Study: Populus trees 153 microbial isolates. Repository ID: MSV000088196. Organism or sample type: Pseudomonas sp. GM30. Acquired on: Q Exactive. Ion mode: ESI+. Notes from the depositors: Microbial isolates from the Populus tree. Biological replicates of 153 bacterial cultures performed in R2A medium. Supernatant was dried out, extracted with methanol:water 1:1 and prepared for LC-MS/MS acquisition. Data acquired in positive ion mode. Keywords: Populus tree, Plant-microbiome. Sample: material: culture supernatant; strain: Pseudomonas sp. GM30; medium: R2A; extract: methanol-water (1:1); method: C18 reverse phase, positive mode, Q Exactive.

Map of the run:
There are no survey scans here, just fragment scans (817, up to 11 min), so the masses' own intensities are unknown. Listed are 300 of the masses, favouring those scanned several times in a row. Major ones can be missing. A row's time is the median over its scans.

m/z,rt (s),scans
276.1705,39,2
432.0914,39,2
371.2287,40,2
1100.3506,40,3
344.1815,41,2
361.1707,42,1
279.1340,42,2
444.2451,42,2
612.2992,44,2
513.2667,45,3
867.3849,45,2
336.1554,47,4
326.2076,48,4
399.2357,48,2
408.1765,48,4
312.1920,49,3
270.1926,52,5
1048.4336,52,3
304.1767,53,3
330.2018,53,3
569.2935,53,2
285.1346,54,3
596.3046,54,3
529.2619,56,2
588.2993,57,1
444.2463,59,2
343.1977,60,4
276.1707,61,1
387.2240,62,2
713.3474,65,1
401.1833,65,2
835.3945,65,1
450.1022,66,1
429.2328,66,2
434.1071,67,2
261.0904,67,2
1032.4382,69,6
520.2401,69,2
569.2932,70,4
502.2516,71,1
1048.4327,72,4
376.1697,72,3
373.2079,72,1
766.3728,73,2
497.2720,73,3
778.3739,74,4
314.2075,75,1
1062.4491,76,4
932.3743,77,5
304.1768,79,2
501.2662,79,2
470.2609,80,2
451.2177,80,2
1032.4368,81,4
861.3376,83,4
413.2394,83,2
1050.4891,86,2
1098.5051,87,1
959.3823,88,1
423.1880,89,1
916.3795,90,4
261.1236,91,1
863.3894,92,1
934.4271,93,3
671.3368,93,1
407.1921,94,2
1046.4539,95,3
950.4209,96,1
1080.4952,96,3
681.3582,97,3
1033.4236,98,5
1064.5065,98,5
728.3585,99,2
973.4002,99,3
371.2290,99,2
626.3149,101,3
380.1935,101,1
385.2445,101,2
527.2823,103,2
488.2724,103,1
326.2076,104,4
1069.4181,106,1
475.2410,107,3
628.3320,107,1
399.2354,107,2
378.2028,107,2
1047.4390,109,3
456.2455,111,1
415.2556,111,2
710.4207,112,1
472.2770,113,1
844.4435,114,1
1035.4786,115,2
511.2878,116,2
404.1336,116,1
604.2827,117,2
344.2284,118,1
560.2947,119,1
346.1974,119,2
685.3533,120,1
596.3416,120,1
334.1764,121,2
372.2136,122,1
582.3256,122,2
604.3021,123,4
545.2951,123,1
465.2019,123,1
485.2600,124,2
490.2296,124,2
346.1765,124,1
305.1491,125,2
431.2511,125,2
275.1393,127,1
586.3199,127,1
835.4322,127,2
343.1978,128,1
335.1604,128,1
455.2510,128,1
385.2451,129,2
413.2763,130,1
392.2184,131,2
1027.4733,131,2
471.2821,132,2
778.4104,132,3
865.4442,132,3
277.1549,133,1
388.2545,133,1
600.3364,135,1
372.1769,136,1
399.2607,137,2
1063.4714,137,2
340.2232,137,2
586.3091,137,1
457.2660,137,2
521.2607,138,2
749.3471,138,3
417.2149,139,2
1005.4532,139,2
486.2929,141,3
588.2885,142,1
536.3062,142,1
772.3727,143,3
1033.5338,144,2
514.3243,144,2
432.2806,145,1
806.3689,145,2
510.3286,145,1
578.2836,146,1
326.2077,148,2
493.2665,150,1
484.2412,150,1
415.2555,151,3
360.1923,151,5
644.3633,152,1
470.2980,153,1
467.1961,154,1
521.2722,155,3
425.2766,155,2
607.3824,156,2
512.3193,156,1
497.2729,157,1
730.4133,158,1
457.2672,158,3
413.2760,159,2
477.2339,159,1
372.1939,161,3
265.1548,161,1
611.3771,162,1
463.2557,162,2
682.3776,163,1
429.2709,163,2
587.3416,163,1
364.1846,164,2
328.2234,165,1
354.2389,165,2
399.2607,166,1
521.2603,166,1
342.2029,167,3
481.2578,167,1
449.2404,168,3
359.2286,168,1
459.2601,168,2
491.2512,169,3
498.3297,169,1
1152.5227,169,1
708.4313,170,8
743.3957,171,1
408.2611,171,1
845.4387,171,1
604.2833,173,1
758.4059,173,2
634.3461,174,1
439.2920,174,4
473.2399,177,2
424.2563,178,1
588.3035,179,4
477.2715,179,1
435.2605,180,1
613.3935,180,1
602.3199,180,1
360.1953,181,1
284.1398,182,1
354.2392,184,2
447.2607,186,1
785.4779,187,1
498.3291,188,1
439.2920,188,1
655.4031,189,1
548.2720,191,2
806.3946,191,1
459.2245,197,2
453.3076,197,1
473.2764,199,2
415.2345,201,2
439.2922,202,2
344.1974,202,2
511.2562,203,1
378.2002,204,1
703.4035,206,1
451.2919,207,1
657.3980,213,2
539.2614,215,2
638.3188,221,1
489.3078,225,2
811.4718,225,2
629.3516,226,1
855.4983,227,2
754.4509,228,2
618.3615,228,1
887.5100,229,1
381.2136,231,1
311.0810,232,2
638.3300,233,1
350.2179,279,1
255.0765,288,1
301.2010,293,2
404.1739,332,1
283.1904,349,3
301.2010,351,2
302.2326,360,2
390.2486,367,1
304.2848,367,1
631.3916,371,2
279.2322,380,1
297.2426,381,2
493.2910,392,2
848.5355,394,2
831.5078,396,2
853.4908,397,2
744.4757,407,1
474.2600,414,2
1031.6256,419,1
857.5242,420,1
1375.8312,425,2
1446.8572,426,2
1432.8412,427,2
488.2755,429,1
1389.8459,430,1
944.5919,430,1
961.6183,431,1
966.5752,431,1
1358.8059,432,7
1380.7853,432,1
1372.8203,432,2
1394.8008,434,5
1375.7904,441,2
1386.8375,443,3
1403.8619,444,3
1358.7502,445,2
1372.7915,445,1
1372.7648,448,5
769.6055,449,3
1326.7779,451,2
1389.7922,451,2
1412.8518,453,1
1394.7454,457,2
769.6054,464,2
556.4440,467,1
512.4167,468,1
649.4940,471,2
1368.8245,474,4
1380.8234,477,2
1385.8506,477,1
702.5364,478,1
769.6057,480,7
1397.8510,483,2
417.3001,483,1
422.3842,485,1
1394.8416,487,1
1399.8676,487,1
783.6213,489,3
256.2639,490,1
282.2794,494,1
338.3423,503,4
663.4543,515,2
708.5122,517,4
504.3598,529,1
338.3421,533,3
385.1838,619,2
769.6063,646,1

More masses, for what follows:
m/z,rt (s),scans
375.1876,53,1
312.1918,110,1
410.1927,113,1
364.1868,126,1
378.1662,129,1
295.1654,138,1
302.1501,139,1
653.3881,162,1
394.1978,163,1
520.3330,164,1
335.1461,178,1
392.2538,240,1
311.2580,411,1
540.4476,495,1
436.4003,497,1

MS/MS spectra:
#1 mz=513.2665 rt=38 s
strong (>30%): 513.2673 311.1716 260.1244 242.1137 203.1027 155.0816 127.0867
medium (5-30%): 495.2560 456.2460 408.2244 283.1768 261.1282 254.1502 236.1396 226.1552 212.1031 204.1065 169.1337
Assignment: Likely CC(C)C(NC(=O)C1CCCN1C(=O)CN)C(=O)NCC(=O)N1CCCC1C(=O)NC(CO)C(=O)O or a close isomer (C22H36N6O8, [M+H]+). Confidence 0.71.
Assigned peaks: 127.0867: C6H11N2O+; 155.0816: C7H11N2O2+; 169.1337: C9H17N2O+; 203.1027: C8H15N2O4+; 212.1031: C9H14N3O3+; 226.1552: C11H20N3O2+; 236.1396: C12H18N3O2+; 242.1137: C10H16N3O4+; 254.1502: C12H20N3O3+; 260.1244: C10H18N3O5+; 283.1768: C13H23N4O3+; 311.1716: C14H23N4O4+; 408.2244: C19H30N5O5+; 456.2460: C20H34N5O7+ (C2H3NO lost); 495.2560: C22H35N6O7+ (H2O lost); 513.2673: C22H37N6O8+ precursor

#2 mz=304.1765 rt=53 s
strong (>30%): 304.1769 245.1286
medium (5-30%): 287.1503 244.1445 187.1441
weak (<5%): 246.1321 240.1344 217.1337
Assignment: Tentatively N=C(N)NCCCC1NC(=O)C(Cc2ccccc2)NC1=O or a related isomer (C15H21N5O2, [M+H]+). Confidence 0.65. Likely class: Carboxylic acids and derivatives.
Assigned peaks: 187.1441: C9H19N2O2+; 217.1337: C13H17N2O+ (C2H5N3O lost); 244.1445: C14H18N3O+ (CH4N2O lost); 245.1286: C14H17N2O2+ (CH5N3 lost); 287.1503: C15H19N4O2+ (NH3 lost); 304.1769: C15H22N5O2+ precursor

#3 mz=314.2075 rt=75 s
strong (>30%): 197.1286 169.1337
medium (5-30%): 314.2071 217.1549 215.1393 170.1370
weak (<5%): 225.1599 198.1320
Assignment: Likely Pro-Val-Val, CC(C)C(NC(=O)C(NC(=O)C1CCCN1)C(C)C)C(=O)O or a close isomer (C15H27N3O4, [M+H]+). Confidence 0.79. Likely class: Polypeptides.
Assigned peaks: 169.1337: C9H17N2O+; 197.1286: C10H17N2O2+; 215.1393: C10H19N2O3+ (C5H9NO lost); 217.1549: C10H21N2O3+ (C5H7NO lost); 314.2071: C15H28N3O4+ precursor

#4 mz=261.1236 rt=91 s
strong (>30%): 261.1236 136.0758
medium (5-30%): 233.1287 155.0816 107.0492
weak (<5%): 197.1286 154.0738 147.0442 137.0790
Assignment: [M+H]+ of C14H16N2O3. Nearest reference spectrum cyclo(tyrosyl-prolyl), O=C1C(Cc2ccc(O)cc2)N=C(O)C2CCCN12; the fit is partial, so an isomer is as likely.
Assigned peaks: 107.0492: C7H7O+; 136.0758: C8H10NO+; 147.0442: C9H7O2+; 155.0816: C7H11N2O2+; 233.1287: C13H17N2O2+ (CO lost); 261.1236: C14H17N2O3+ precursor

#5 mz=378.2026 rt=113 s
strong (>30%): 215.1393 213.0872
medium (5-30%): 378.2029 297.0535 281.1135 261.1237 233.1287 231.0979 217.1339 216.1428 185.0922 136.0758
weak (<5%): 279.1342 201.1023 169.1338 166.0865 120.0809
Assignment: Likely Tyr-Pro-Val, CC(C)C(NC(=O)C1CCCN1C(=O)C(N)Cc1ccc(O)cc1)C(=O)O or a close isomer (C19H27N3O5, [M+H]+). Confidence 0.70.
Assigned peaks: 120.0809: C8H10N+; 136.0758: C8H10NO+; 169.1338: C9H17N2O+; 185.0922: C8H13N2O3+; 213.0872: C9H13N2O4+; 215.1393: C10H19N2O3+; 217.1339: C13H17N2O+; 231.0979: C9H15N2O5+; 233.1287: C13H17N2O2+; 261.1237: C14H17N2O3+; 281.1135: C13H17N2O5+ (C6H11N lost); 378.2029: C19H28N3O5+ precursor

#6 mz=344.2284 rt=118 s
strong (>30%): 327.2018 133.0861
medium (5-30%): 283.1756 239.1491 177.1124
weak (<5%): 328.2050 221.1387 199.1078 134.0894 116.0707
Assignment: Likely heptaethylene glycol, OCCOCCOCCOCCOCCOCCOCCO (C14H30O8, [M+NH4]+). Confidence 0.80.
Assigned peaks: 133.0861: C6H13O3+ (piece *CCOCCOCCO); 177.1124: C8H17O4+ (piece *CCOCCOCCOCCO); 239.1491: C10H23O6+ (piece *OCCOCCOCCOCCOCCO); 283.1756: C12H27O7+ (piece *OCCOCCOCCOCCOCCOCCO); 327.2018: C14H31O8+ (NH3 lost)
Structure candidates for C14H30O8 [M+NH4]+, most likely first: heptaethylene glycol, OCCOCCOCCOCCOCCOCCOCCO: 0.80; other: 0.20

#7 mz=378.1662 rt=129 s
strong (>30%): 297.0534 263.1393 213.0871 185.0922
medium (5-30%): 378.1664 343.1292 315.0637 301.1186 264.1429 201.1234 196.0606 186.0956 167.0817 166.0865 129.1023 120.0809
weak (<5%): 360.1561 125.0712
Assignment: Tentatively Asp-Pro-Phe, NC(CC(=O)O)C(=O)N1CCCC1C(=O)NC(Cc1ccccc1)C(=O)O or a related isomer (C18H23N3O6, [M+H]+). Confidence 0.52.
Assigned peaks: 120.0809: C8H10N+; 125.0712: C6H9N2O+; 129.1023: C6H13N2O+; 166.0865: C9H12NO2+; 167.0817: C8H11N2O2+; 185.0922: C8H13N2O3+; 196.0606: C9H10NO4+; 201.1234: C9H17N2O3+; 213.0871: C9H13N2O4+; 263.1393: C14H19N2O3+; 301.1186: C16H17N2O4+ (C2H7NO2 lost); 343.1292: C18H19N2O5+ (H2O + NH3 lost); 360.1561: C18H22N3O5+ (H2O lost); 378.1664: C18H24N3O6+ precursor
Structure candidates for C18H23N3O6 [M+H]+, most likely first: Asp-Pro-Phe, NC(CC(=O)O)C(=O)N1CCCC1C(=O)NC(Cc1ccccc1)C(=O)O: 0.27; other: 0.73

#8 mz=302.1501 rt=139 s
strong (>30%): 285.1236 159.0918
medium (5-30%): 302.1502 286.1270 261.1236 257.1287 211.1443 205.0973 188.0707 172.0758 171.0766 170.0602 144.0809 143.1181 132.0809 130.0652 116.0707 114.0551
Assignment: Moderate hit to trp-pro, c1ccc2[nH]cc(CC(N)C(=O)N3CCCC3C(=O)O)c2c1; C16H19N3O3 as [M+H]+. The formula is firmer than the structure.
Assigned peaks: 132.0809: C9H10N+; 144.0809: C10H10N+; 159.0918: C10H11N2+; 170.0602: C11H8NO+; 257.1287: C15H17N2O2+ (CH3NO lost); 285.1236: C16H17N2O3+ (NH3 lost); 302.1502: C16H20N3O3+ precursor

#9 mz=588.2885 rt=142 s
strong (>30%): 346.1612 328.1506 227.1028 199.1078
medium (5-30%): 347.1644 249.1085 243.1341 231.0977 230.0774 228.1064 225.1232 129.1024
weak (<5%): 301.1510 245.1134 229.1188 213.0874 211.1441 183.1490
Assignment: Tentatively CC(C)CC(N)C(=O)N1CCCC1C(=O)NC(CCC(=O)O)C(=O)NC(C(=O)NC(CCC(=O)O)C(=O)O)C(C)O or a related isomer (C25H41N5O11, [M+H]+). Confidence 0.51.
Assigned peaks: 129.1024: C6H13N2O+; 199.1078: C9H15N2O3+; 213.0874: C9H13N2O4+; 225.1232: C11H17N2O3+; 227.1028: C10H15N2O4+; 229.1188: C10H17N2O4+; 230.0774: C8H12N3O5+; 231.0977: C9H15N2O5+; 243.1341: C11H19N2O4+; 245.1134: C10H17N2O5+; 249.1085: C9H17N2O6+; 301.1510: C12H21N4O5+; 328.1506: C14H22N3O6+; 346.1612: C14H24N3O7+

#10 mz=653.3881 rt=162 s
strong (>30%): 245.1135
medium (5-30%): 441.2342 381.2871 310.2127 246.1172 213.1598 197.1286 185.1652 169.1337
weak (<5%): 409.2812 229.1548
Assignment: Tentatively CC(C)CC(NC(=O)C(N)C(C)C)C(=O)N1CCCC1C(=O)NC(C(=O)N1CCCC1C(=O)NC(CCC(=O)O)C(=O)O)C(C)C or a related isomer (C31H52N6O9, [M+H]+). Confidence 0.57.
Assigned peaks: 169.1337: C9H17N2O+; 185.1652: C10H21N2O+; 197.1286: C10H17N2O2+; 213.1598: C11H21N2O2+; 245.1135: C10H17N2O5+; 310.2127: C16H28N3O3+; 381.2871: C20H37N4O3+; 441.2342: C20H33N4O7+

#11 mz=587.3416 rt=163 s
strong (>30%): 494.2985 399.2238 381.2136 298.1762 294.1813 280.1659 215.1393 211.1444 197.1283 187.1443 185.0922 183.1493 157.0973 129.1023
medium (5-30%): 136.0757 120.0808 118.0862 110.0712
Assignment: [M+H]+ of C26H46N6O9; best candidate, uncertain: desmethylenylnocardamine, O=C1CCC(=O)N(O)CCCCCNC(=O)CCC(=O)N(O)CCCCNC(=O)CCC(=O)N(O)CCCCCN1. This scan alone may not settle the call. Confidence 0.61.
Assigned peaks: 110.0712: C5H8N3+; 118.0862: C5H12NO2+; 120.0808: C8H10N+; 129.1023: C6H13N2O+; 136.0757: C8H10NO+; 157.0973: C7H13N2O2+; 183.1493: C10H19N2O+; 185.0922: C8H13N2O3+; 187.1443: C9H19N2O2+; 197.1283: C10H17N2O2+; 211.1444: C11H19N2O2+; 215.1393: C10H19N2O3+; 280.1659: C14H22N3O3+; 294.1813: C15H24N3O3+; 298.1762: C14H24N3O4+; 399.2238: C18H31N4O6+; 494.2985: C24H40N5O6+ (C2H7NO3 lost)
Structure candidates for C26H46N6O9 [M+H]+, most likely first: desmethylenylnocardamine, O=C1CCC(=O)N(O)CCCCCNC(=O)CCC(=O)N(O)CCCCNC(=O)CCC(=O)N(O)CCCCCN1: 0.61; other: 0.39

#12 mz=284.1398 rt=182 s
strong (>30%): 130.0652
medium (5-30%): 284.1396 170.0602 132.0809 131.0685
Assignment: [M+H]+ of cyclo(L-Trp-L-Pro) (C16H17N3O2); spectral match. C1CCC2C(=O)NC(Cc3c[nH]c4ccccc34)C(=O)N12.
Assigned peaks: 130.0652: C9H8N+ indolylmethyl (quinolinium); 132.0809: C9H10N+ (piece *Cc1c[nH]c2ccccc12); 170.0602: C11H8NO+; 284.1396: C16H18N3O2+ precursor

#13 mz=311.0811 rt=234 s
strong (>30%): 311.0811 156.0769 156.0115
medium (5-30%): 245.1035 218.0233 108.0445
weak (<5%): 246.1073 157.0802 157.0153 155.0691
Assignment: [M+H]+, C12H14N4O4S, COc1cc(NS(=O)(=O)c2ccc(N)cc2)nc(OC)n1, Sulfadimethoxine [level 2].
Assigned peaks: 108.0445: C6H6NO+; 156.0115: C6H6NO2S+ (piece *S(=O)(=O)c1ccc(N)cc1); 156.0769: C6H10N3O2+ (piece *Nc1cc(OC)nc(OC)n1); 218.0233: C6H8N3O4S+ (piece *S(=O)(=O)Nc1cc(OC)nc(OC)n1); 245.1035: C12H13N4O2+ (H2O2S lost); 311.0811: C12H15N4O4S+ precursor

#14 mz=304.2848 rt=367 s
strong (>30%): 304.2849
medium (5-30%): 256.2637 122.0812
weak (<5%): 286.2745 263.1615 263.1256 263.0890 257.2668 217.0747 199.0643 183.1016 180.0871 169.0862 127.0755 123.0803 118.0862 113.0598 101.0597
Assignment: Tentatively N,N-bis(2-hydroxyethyl)tridecan-1-amine oxide, CCCCCCCCCCCCC[N+]([O-])(CCO)CCO or a related isomer (C17H37NO3, [M+H]+). Confidence 0.66. Likely class: Organonitrogen compounds.
Assigned peaks: 101.0597: C5H9O2+; 113.0598: C6H9O2+; 118.0862: C5H12NO2+; 122.0812: C4H12NO3+; 123.0803: C8H11O+; 127.0755: C7H11O2+; 256.2637: C16H34NO+ (CH4O2 lost); 286.2745: C17H36NO2+ (H2O lost); 304.2849: C17H38NO3+ precursor

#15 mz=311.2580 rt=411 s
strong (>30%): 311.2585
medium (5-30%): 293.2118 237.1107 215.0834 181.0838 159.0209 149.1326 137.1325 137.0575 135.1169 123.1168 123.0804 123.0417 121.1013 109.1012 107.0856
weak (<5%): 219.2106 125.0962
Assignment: Tentatively the lipid MG 16:1 (C19H36O4, [M+H-H2O]+). Confidence 0.54.
Assigned peaks: 107.0856: C8H11+; 109.1012: C8H13+; 121.1013: C9H13+; 123.0804: C8H11O+; 123.1168: C9H15+; 125.0962: C8H13O+; 135.1169: C10H15+; 137.1325: C10H17+; 149.1326: C11H17+; 219.2106: C16H27+ (C3H8O3 lost); 311.2585: C19H35O3+ precursor

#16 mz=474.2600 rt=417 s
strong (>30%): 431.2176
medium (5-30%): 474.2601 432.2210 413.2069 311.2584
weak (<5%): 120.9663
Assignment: Tentatively the lipid LPE 16:1 (C21H42NO7P, [M+Na]+). Confidence 0.52.
Assigned peaks: 311.2584: C19H35O3+; 413.2069: C19H35NaO6P+ (C2H7NO lost); 431.2176: C19H37NaO7P+ (C2H5N lost); 474.2601: C21H42NNaO7P+ precursor

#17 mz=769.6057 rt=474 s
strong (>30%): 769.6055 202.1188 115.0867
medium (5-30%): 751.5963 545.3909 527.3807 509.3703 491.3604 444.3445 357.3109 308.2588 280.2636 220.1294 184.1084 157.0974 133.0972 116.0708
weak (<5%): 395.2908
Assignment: Tentatively CC(C)CCCCCCCCCCCC(=O)OC(CCCCCCCCCCCC(C)C)CC(=O)NCC(=O)NC(CO)C(=O)NC(CCCN)C(=O)O or a related isomer (C42H80N4O8, [M+H]+). Confidence 0.51.
Assigned peaks: 115.0867: C5H11N2O+; 116.0708: C5H10NO2+; 133.0972: C5H13N2O2+; 157.0974: C7H13N2O2+; 184.1084: C8H14N3O2+; 202.1188: C8H16N3O3+; 220.1294: C8H18N3O4+; 280.2636: C18H34NO+; 308.2588: C19H34NO2+; 357.3109: C20H41N2O3+; 395.2908: C22H39N2O4+; 444.3445: C23H46N3O5+; 491.3604: C29H49NO5+•; 509.3703: C27H49N4O5+; 527.3807: C27H51N4O6+; 545.3909: C27H53N4O7+; 751.5963: C42H79N4O7+ (H2O lost); 769.6055: C42H81N4O8+ precursor
Structure candidates for C42H80N4O8 [M+H]+, most likely first: CC(C)CCCCCCCCCCCC(=O)OC(CCCCCCCCCCCC(C)C)CC(=O)NCC(=O)NC(CO)C(=O)NC(CCCN)C(=O)O: 0.31; other: 0.69

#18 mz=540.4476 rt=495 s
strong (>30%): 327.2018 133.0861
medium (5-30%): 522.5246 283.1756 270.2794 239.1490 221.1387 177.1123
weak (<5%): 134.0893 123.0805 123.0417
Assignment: Tentatively CCCCCCCCCCCCCCOCCOCCOCCOCCOCCOCCOCCO or a related isomer (C28H58O8, [M+NH4]+). Confidence 0.50. Likely class: Organooxygen compounds.
Assigned peaks: 239.1490: C10H23O6+; 270.2794: C17H36NO+; 283.1756: C12H27O7+; 327.2018: C14H31O8+

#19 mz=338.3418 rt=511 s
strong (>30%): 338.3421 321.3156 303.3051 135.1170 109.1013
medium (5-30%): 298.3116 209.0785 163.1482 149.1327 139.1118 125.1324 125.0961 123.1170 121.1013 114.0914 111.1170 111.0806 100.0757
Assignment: Level 3: C22H43NO | [M+H]+ | FA 22:1 amide or isomer.
Assigned peaks: 109.1013: C8H13+; 111.1170: C8H15+; 114.0914: C6H12NO+; 121.1013: C9H13+; 123.1170: C9H15+; 125.1324: C9H17+; 135.1170: C10H15+; 139.1118: C9H15O+; 149.1327: C11H17+; 163.1482: C12H19+; 303.3051: C22H39+ (H2O + NH3 lost); 321.3156: C22H41O+ (NH3 lost); 338.3421: C22H44NO+ precursor

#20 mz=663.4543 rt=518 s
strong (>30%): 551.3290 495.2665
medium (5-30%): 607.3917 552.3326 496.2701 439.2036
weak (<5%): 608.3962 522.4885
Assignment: Likely Tris(2,4-di-tert-butylphenyl)phosphate, CC(C)(C)c1ccc(OP(=O)(Oc2ccc(C(C)(C)C)cc2C(C)(C)C)Oc2ccc(C(C)(C)C)cc2C(C)(C)C)c(C(C)(C)C)c1 (C42H63O4P, [M+H]+). Confidence 0.84.
Assigned peaks: 439.2036: C26H32O4P+; 495.2665: C30H40O4P+; 551.3290: C34H48O4P+; 607.3917: C38H56O4P+ (C4H8 lost)
Structure candidates for C42H63O4P [M+H]+, most likely first: Tris(2,4-di-tert-butylphenyl)phosphate, CC(C)(C)c1ccc(OP(=O)(Oc2ccc(C(C)(C)C)cc2C(C)(C)C)Oc2ccc(C(C)(C)C)cc2C(C)(C)C)c(C(C)(C)C)c1: 0.84; other: 0.16

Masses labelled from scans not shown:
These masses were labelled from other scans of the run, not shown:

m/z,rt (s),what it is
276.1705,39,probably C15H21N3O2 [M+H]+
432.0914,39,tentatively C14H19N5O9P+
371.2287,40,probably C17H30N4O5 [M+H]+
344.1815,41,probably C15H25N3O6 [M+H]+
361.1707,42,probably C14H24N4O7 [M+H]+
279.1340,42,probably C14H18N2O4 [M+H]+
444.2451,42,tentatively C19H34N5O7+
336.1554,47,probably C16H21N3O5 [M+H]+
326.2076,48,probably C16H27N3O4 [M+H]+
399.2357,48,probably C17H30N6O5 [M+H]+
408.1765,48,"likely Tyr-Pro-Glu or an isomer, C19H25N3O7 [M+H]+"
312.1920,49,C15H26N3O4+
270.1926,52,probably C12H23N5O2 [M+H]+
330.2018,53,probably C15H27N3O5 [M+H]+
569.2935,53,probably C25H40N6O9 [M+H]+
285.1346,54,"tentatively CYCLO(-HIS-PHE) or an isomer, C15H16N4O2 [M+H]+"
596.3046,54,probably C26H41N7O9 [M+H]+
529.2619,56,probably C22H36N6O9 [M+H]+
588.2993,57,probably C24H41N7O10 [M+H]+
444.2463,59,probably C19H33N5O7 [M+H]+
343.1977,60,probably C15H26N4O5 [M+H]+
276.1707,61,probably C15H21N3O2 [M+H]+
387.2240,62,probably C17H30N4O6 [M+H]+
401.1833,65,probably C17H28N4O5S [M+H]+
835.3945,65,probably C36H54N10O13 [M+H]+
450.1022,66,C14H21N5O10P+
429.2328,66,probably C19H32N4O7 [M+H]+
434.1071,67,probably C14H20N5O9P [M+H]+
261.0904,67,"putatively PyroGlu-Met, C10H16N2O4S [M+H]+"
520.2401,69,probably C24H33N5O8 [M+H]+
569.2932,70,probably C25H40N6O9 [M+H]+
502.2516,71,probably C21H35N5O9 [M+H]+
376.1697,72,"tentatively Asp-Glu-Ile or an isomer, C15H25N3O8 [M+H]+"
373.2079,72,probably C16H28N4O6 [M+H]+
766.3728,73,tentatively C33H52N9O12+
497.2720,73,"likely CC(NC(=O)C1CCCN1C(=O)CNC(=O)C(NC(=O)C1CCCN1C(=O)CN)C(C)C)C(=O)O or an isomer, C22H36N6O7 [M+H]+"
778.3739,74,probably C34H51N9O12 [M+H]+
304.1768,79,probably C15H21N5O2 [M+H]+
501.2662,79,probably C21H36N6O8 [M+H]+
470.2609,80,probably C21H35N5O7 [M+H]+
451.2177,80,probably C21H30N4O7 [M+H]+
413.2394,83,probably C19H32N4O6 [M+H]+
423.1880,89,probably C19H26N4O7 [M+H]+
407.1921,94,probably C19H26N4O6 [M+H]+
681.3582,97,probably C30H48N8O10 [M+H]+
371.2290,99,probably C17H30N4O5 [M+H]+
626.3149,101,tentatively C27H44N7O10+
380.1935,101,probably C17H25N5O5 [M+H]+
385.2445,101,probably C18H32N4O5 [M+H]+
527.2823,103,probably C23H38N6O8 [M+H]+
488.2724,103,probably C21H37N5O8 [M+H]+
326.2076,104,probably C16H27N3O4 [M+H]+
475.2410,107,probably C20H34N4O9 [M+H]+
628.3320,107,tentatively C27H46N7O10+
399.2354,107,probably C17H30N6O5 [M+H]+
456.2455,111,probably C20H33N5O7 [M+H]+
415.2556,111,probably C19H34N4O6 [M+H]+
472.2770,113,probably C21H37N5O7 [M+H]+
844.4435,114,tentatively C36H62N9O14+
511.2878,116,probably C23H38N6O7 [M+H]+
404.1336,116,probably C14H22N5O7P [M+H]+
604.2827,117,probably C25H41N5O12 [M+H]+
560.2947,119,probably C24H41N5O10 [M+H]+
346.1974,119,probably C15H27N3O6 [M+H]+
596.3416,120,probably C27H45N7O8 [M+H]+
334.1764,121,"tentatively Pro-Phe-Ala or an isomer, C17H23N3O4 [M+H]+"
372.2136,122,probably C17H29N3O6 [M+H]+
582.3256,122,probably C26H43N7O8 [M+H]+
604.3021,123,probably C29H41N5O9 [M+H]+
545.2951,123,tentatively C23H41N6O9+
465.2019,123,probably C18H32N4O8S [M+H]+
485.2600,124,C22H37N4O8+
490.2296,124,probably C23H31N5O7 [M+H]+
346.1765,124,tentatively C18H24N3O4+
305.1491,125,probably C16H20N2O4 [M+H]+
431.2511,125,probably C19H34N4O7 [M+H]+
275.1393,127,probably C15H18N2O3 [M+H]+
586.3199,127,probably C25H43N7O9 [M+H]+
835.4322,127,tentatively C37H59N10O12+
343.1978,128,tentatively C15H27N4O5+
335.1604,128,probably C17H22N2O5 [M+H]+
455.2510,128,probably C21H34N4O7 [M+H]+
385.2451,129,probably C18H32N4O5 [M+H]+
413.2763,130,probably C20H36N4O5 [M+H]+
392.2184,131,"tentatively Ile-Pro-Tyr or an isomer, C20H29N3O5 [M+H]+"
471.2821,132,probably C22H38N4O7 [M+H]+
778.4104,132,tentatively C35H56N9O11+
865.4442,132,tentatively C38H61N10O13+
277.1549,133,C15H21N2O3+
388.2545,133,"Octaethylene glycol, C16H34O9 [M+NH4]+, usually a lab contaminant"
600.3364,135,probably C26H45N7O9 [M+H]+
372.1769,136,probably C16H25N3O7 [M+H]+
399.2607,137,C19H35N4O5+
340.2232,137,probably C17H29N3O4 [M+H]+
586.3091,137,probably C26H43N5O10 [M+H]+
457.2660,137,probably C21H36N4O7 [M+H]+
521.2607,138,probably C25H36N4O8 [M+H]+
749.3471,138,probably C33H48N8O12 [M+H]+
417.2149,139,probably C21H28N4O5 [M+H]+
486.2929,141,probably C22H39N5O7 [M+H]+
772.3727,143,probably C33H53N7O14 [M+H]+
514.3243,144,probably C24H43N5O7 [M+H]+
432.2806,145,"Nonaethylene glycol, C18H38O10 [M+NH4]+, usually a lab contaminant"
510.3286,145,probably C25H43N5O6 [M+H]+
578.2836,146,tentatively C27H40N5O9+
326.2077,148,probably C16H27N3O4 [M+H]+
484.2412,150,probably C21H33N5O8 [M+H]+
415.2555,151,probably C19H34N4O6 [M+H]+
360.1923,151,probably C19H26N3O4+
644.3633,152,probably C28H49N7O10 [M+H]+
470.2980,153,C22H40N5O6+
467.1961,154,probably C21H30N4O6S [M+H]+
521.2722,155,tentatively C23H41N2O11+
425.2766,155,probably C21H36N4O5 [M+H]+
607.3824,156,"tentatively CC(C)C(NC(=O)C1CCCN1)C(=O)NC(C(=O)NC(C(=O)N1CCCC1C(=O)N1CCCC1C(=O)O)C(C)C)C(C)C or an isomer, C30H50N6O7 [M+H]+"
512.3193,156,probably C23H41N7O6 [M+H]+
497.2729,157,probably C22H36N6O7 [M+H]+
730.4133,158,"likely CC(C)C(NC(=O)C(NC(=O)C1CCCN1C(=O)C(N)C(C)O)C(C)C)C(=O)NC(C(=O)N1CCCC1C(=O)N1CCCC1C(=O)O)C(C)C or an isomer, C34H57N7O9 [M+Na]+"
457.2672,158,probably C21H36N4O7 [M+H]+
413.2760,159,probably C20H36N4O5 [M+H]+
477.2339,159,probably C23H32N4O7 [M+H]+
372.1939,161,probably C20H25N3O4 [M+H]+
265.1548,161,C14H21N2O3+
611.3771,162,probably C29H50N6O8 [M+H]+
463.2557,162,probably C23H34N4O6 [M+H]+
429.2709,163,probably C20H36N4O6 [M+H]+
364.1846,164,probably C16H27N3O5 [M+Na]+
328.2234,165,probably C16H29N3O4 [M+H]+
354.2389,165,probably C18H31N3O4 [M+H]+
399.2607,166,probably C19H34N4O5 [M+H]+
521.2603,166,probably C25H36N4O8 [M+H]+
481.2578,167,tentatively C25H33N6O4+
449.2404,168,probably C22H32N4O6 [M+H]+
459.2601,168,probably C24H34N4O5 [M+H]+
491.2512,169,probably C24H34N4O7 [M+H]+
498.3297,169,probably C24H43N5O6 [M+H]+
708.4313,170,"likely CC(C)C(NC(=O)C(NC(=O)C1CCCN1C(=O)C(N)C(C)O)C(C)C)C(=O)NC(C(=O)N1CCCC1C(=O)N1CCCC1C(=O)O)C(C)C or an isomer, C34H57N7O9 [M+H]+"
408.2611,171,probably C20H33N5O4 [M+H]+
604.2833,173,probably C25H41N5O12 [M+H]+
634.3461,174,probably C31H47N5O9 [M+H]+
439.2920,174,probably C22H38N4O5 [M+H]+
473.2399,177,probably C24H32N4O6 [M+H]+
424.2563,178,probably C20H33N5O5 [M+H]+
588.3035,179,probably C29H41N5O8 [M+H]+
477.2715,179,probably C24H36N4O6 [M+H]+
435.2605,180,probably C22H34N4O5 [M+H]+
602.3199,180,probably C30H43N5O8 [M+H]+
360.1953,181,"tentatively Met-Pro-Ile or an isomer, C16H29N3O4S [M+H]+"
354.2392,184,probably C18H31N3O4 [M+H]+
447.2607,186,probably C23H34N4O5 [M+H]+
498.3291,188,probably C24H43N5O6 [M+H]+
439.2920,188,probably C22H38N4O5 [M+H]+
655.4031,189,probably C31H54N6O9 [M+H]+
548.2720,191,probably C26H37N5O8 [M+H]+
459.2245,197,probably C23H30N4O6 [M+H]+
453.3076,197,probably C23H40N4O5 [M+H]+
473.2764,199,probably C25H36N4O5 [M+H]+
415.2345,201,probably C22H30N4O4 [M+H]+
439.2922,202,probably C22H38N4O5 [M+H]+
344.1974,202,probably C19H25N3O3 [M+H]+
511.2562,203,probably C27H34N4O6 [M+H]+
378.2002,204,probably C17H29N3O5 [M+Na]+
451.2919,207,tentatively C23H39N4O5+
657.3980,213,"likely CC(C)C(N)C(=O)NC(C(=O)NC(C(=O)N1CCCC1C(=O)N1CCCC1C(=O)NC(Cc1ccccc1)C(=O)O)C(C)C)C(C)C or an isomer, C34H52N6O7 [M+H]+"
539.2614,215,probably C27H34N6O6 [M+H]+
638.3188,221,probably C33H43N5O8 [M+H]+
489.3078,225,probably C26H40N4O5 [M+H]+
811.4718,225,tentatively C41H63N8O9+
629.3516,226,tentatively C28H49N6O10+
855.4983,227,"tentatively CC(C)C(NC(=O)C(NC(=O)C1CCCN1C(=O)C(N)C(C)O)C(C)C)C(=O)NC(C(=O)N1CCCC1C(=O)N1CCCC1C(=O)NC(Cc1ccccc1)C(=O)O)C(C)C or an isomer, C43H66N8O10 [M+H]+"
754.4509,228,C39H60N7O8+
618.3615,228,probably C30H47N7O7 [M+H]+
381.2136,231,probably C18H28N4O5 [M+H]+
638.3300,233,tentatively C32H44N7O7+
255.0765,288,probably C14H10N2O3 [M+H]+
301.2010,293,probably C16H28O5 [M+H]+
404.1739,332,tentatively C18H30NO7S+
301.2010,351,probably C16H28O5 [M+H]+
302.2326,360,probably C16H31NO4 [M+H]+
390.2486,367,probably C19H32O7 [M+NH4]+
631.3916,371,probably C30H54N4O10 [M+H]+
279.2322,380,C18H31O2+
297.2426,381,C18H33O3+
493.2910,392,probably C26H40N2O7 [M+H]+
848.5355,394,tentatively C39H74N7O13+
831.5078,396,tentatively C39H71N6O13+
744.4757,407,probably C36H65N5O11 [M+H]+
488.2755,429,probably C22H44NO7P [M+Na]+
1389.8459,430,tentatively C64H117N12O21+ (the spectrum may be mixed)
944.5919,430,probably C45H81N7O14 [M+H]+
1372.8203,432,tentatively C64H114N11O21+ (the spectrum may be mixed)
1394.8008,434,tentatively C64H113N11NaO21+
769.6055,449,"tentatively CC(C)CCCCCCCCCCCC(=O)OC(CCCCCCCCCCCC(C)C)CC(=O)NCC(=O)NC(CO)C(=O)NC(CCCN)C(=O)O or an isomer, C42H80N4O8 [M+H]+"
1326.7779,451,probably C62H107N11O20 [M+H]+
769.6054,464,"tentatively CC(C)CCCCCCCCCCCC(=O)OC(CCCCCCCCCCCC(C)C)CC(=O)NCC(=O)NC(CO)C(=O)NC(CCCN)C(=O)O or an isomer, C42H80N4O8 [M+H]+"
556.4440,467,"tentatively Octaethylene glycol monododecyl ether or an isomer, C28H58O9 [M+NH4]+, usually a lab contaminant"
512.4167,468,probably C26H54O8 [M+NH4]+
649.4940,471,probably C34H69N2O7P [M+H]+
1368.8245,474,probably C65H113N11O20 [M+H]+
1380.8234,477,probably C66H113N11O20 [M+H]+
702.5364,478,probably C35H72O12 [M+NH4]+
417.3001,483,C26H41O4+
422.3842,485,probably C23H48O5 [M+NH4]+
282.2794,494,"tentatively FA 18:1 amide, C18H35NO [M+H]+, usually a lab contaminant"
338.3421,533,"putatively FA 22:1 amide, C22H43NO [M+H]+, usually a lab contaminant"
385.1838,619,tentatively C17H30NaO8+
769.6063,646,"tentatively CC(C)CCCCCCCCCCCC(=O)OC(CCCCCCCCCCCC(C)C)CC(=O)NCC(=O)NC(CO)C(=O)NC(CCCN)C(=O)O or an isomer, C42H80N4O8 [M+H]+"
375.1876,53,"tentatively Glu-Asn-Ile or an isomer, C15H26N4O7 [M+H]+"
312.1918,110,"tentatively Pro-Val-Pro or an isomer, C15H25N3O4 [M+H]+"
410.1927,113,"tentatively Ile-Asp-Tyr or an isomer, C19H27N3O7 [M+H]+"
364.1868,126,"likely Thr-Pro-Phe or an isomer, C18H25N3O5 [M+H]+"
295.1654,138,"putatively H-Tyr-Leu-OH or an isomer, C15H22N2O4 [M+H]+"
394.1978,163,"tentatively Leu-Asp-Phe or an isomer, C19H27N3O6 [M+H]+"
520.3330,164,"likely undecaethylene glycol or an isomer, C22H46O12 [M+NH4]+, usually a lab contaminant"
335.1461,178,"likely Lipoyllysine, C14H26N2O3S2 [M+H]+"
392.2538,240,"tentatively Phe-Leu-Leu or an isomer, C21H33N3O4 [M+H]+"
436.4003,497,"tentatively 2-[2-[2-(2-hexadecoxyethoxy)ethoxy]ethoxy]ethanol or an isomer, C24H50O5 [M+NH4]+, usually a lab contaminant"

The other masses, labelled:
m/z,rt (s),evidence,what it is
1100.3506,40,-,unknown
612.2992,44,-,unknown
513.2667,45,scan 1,"likely CC(C)C(NC(=O)C1CCCN1C(=O)CN)C(=O)NCC(=O)N1CCCC1C(=O)NC(CO)C(=O)O or an isomer, C22H36N6O8 [M+H]+"
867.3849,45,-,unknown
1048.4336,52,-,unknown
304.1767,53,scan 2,"tentatively N=C(N)NCCCC1NC(=O)C(Cc2ccccc2)NC1=O or an isomer, C15H21N5O2 [M+H]+"
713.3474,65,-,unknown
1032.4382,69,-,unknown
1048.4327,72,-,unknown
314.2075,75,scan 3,"likely Pro-Val-Val or an isomer, C15H27N3O4 [M+H]+"
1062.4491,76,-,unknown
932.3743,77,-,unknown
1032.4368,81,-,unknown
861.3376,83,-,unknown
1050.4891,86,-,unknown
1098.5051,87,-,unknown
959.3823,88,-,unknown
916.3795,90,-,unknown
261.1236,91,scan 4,"tentatively cyclo(tyrosyl-prolyl) or an isomer, C14H16N2O3 [M+H]+"
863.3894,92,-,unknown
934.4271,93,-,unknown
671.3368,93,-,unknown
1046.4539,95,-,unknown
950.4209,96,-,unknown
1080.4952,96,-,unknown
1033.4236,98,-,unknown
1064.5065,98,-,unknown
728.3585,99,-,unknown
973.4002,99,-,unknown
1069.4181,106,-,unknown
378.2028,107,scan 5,"likely Tyr-Pro-Val or an isomer, C19H27N3O5 [M+H]+"
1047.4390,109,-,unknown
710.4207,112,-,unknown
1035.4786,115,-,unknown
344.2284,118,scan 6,"likely heptaethylene glycol, C14H30O8 [M+NH4]+, usually a lab contaminant"
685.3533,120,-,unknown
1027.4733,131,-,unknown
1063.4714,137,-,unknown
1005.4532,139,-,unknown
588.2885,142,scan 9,"tentatively CC(C)CC(N)C(=O)N1CCCC1C(=O)NC(CCC(=O)O)C(=O)NC(C(=O)NC(CCC(=O)O)C(=O)O)C(C)O or an isomer, C25H41N5O11 [M+H]+"
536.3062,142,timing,probably [M+Na]+ of the molecule that gives 514.3243 (C24H43N5O7)
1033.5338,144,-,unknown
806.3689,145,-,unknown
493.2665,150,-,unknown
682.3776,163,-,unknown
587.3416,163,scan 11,"tentatively desmethylenylnocardamine, C26H46N6O9 [M+H]+"
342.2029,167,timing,probably [M+H]+ of the molecule that gives 364.1846 (C16H27N3O5)
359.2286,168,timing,probably [M+NH4]+ of the molecule that gives 364.1846 (C16H27N3O5)
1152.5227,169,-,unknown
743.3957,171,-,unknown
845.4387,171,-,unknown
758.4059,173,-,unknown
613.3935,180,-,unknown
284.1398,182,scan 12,"putatively cyclo(L-Trp-L-Pro), C16H17N3O2 [M+H]+"
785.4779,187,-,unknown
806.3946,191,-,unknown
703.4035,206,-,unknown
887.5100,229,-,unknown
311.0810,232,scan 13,"putatively Sulfadimethoxine, C12H14N4O4S [M+H]+, often an added standard"
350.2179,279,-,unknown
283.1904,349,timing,probably [M+H-H2O]+ of the molecule that gives 301.2010 (C16H28O5)
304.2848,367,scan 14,"tentatively N,N-bis(2-hydroxyethyl)tridecan-1-amine oxide or an isomer, C17H37NO3 [M+H]+, usually a lab contaminant"
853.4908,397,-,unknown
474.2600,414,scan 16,"tentatively LPE 16:1, C21H42NO7P [M+Na]+"
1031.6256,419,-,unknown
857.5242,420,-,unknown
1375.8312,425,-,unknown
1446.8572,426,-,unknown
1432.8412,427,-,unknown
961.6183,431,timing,probably [M+NH4]+ of the molecule that gives 944.5919 (C45H81N7O14)
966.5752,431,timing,probably [M+Na]+ of the molecule that gives 944.5919 (C45H81N7O14)
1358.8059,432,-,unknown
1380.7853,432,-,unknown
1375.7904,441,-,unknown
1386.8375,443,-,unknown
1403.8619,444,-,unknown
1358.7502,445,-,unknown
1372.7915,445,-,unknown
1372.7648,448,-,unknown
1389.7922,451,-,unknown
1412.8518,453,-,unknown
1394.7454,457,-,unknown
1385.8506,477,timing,probably [M+NH4]+ of the molecule that gives 1368.8245 (C65H113N11O20)
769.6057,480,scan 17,"tentatively CC(C)CCCCCCCCCCCC(=O)OC(CCCCCCCCCCCC(C)C)CC(=O)NCC(=O)NC(CO)C(=O)NC(CCCN)C(=O)O or an isomer, C42H80N4O8 [M+H]+"
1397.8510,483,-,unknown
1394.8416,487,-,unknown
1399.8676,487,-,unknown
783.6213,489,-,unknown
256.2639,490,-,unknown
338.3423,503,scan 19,"tentatively FA 22:1 amide or an isomer, C22H43NO [M+H]+, usually a lab contaminant"
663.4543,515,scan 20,"likely Tris(2,4-di-tert-butylphenyl)phosphate, C42H63O4P [M+H]+, usually a lab contaminant"
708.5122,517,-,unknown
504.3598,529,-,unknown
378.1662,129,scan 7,"tentatively Asp-Pro-Phe or an isomer, C18H23N3O6 [M+H]+"
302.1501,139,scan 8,"tentatively trp-pro or an isomer, C16H19N3O3 [M+H]+"
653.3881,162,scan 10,"tentatively CC(C)CC(NC(=O)C(N)C(C)C)C(=O)N1CCCC1C(=O)NC(C(=O)N1CCCC1C(=O)NC(CCC(=O)O)C(=O)O)C(C)C or an isomer, C31H52N6O9 [M+H]+"
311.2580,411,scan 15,"tentatively MG 16:1, C19H36O4 [M+H-H2O]+"
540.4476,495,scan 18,"tentatively CCCCCCCCCCCCCCOCCOCCOCCOCCOCCOCCOCCO or an isomer, C28H58O8 [M+NH4]+, usually a lab contaminant"

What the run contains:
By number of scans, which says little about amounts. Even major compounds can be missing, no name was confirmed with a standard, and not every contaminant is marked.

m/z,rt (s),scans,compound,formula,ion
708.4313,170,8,likely CC(C)C(NC(=O)C(NC(=O)C1CCCN1C(=O)C(N)C(C)O)C(C)C)C(=O)NC(C(=O)N1CCCC1C(=O)N1CCCC1C(=O)O)C(C)C or an isomer,C34H57N7O9,[M+H]+
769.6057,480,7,tentatively CC(C)CCCCCCCCCCCC(=O)OC(CCCCCCCCCCCC(C)C)CC(=O)NCC(=O)NC(CO)C(=O)NC(CCCN)C(=O)O or an isomer,C42H80N4O8,[M+H]+
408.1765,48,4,likely Tyr-Pro-Glu or an isomer,C19H25N3O7,[M+H]+
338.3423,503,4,"tentatively FA 22:1 amide or an isomer, usually a lab contaminant",C22H43NO,[M+H]+
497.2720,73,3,likely CC(NC(=O)C1CCCN1C(=O)CNC(=O)C(NC(=O)C1CCCN1C(=O)CN)C(C)C)C(=O)O or an isomer,C22H36N6O7,[M+H]+
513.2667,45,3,likely CC(C)C(NC(=O)C1CCCN1C(=O)CN)C(=O)NCC(=O)N1CCCC1C(=O)NC(CO)C(=O)O or an isomer,C22H36N6O8,[M+H]+
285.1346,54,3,tentatively CYCLO(-HIS-PHE) or an isomer,C15H16N4O2,[M+H]+
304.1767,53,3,tentatively N=C(N)NCCCC1NC(=O)C(Cc2ccccc2)NC1=O or an isomer,C15H21N5O2,[M+H]+
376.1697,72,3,tentatively Asp-Glu-Ile or an isomer,C15H25N3O8,[M+H]+
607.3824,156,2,tentatively CC(C)C(NC(=O)C1CCCN1)C(=O)NC(C(=O)NC(C(=O)N1CCCC1C(=O)N1CCCC1C(=O)O)C(C)C)C(C)C or an isomer,C30H50N6O7,[M+H]+
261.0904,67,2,putatively PyroGlu-Met,C10H16N2O4S,[M+H]+
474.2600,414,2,tentatively LPE 16:1,C21H42NO7P,[M+Na]+
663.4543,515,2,"likely Tris(2,4-di-tert-butylphenyl)phosphate, usually a lab contaminant",C42H63O4P,[M+H]+
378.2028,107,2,likely Tyr-Pro-Val or an isomer,C19H27N3O5,[M+H]+
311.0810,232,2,"putatively Sulfadimethoxine, often an added standard",C12H14N4O4S,[M+H]+
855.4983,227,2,tentatively CC(C)C(NC(=O)C(NC(=O)C1CCCN1C(=O)C(N)C(C)O)C(C)C)C(=O)NC(C(=O)N1CCCC1C(=O)N1CCCC1C(=O)NC(Cc1ccccc1)C(=O)O)C(C)C or an isomer,C43H66N8O10,[M+H]+
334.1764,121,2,tentatively Pro-Phe-Ala or an isomer,C17H23N3O4,[M+H]+
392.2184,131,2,tentatively Ile-Pro-Tyr or an isomer,C20H29N3O5,[M+H]+
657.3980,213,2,likely CC(C)C(N)C(=O)NC(C(=O)NC(C(=O)N1CCCC1C(=O)N1CCCC1C(=O)NC(Cc1ccccc1)C(=O)O)C(C)C)C(C)C or an isomer,C34H52N6O7,[M+H]+
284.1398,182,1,putatively cyclo(L-Trp-L-Pro),C16H17N3O2,[M+H]+
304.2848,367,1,"tentatively N,N-bis(2-hydroxyethyl)tridecan-1-amine oxide or an isomer, usually a lab contaminant",C17H37NO3,[M+H]+
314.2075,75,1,likely Pro-Val-Val or an isomer,C15H27N3O4,[M+H]+
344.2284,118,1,"likely heptaethylene glycol, usually a lab contaminant",C14H30O8,[M+NH4]+
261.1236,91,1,tentatively cyclo(tyrosyl-prolyl) or an isomer,C14H16N2O3,[M+H]+
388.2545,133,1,"Octaethylene glycol, usually a lab contaminant",C16H34O9,[M+NH4]+
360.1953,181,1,tentatively Met-Pro-Ile or an isomer,C16H29N3O4S,[M+H]+
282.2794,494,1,"tentatively FA 18:1 amide, usually a lab contaminant",C18H35NO,[M+H]+
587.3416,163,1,tentatively desmethylenylnocardamine,C26H46N6O9,[M+H]+
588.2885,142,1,tentatively CC(C)CC(N)C(=O)N1CCCC1C(=O)NC(CCC(=O)O)C(=O)NC(C(=O)NC(CCC(=O)O)C(=O)O)C(C)O or an isomer,C25H41N5O11,[M+H]+
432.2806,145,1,"Nonaethylene glycol, usually a lab contaminant",C18H38O10,[M+NH4]+
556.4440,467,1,"tentatively Octaethylene glycol monododecyl ether or an isomer, usually a lab contaminant",C28H58O9,[M+NH4]+
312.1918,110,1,tentatively Pro-Val-Pro or an isomer,C15H25N3O4,[M+H]+
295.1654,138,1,putatively H-Tyr-Leu-OH or an isomer,C15H22N2O4,[M+H]+
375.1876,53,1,tentatively Glu-Asn-Ile or an isomer,C15H26N4O7,[M+H]+
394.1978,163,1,tentatively Leu-Asp-Phe or an isomer,C19H27N3O6,[M+H]+
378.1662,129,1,tentatively Asp-Pro-Phe or an isomer,C18H23N3O6,[M+H]+
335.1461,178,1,likely Lipoyllysine,C14H26N2O3S2,[M+H]+
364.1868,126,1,likely Thr-Pro-Phe or an isomer,C18H25N3O5,[M+H]+
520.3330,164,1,"likely undecaethylene glycol or an isomer, usually a lab contaminant",C22H46O12,[M+NH4]+
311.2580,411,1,tentatively MG 16:1,C19H36O4,[M+H-H2O]+
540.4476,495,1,"tentatively CCCCCCCCCCCCCCOCCOCCOCCOCCOCCOCCOCCO or an isomer, usually a lab contaminant",C28H58O8,[M+NH4]+
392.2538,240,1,tentatively Phe-Leu-Leu or an isomer,C21H33N3O4,[M+H]+
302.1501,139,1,tentatively trp-pro or an isomer,C16H19N3O3,[M+H]+
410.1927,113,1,tentatively Ile-Asp-Tyr or an isomer,C19H27N3O7,[M+H]+
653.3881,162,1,tentatively CC(C)CC(NC(=O)C(N)C(C)C)C(=O)N1CCCC1C(=O)NC(C(=O)N1CCCC1C(=O)NC(CCC(=O)O)C(=O)O)C(C)C or an isomer,C31H52N6O9,[M+H]+
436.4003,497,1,"tentatively 2-[2-[2-(2-hexadecoxyethoxy)ethoxy]ethoxy]ethanol or an isomer, usually a lab contaminant",C24H50O5,[M+NH4]+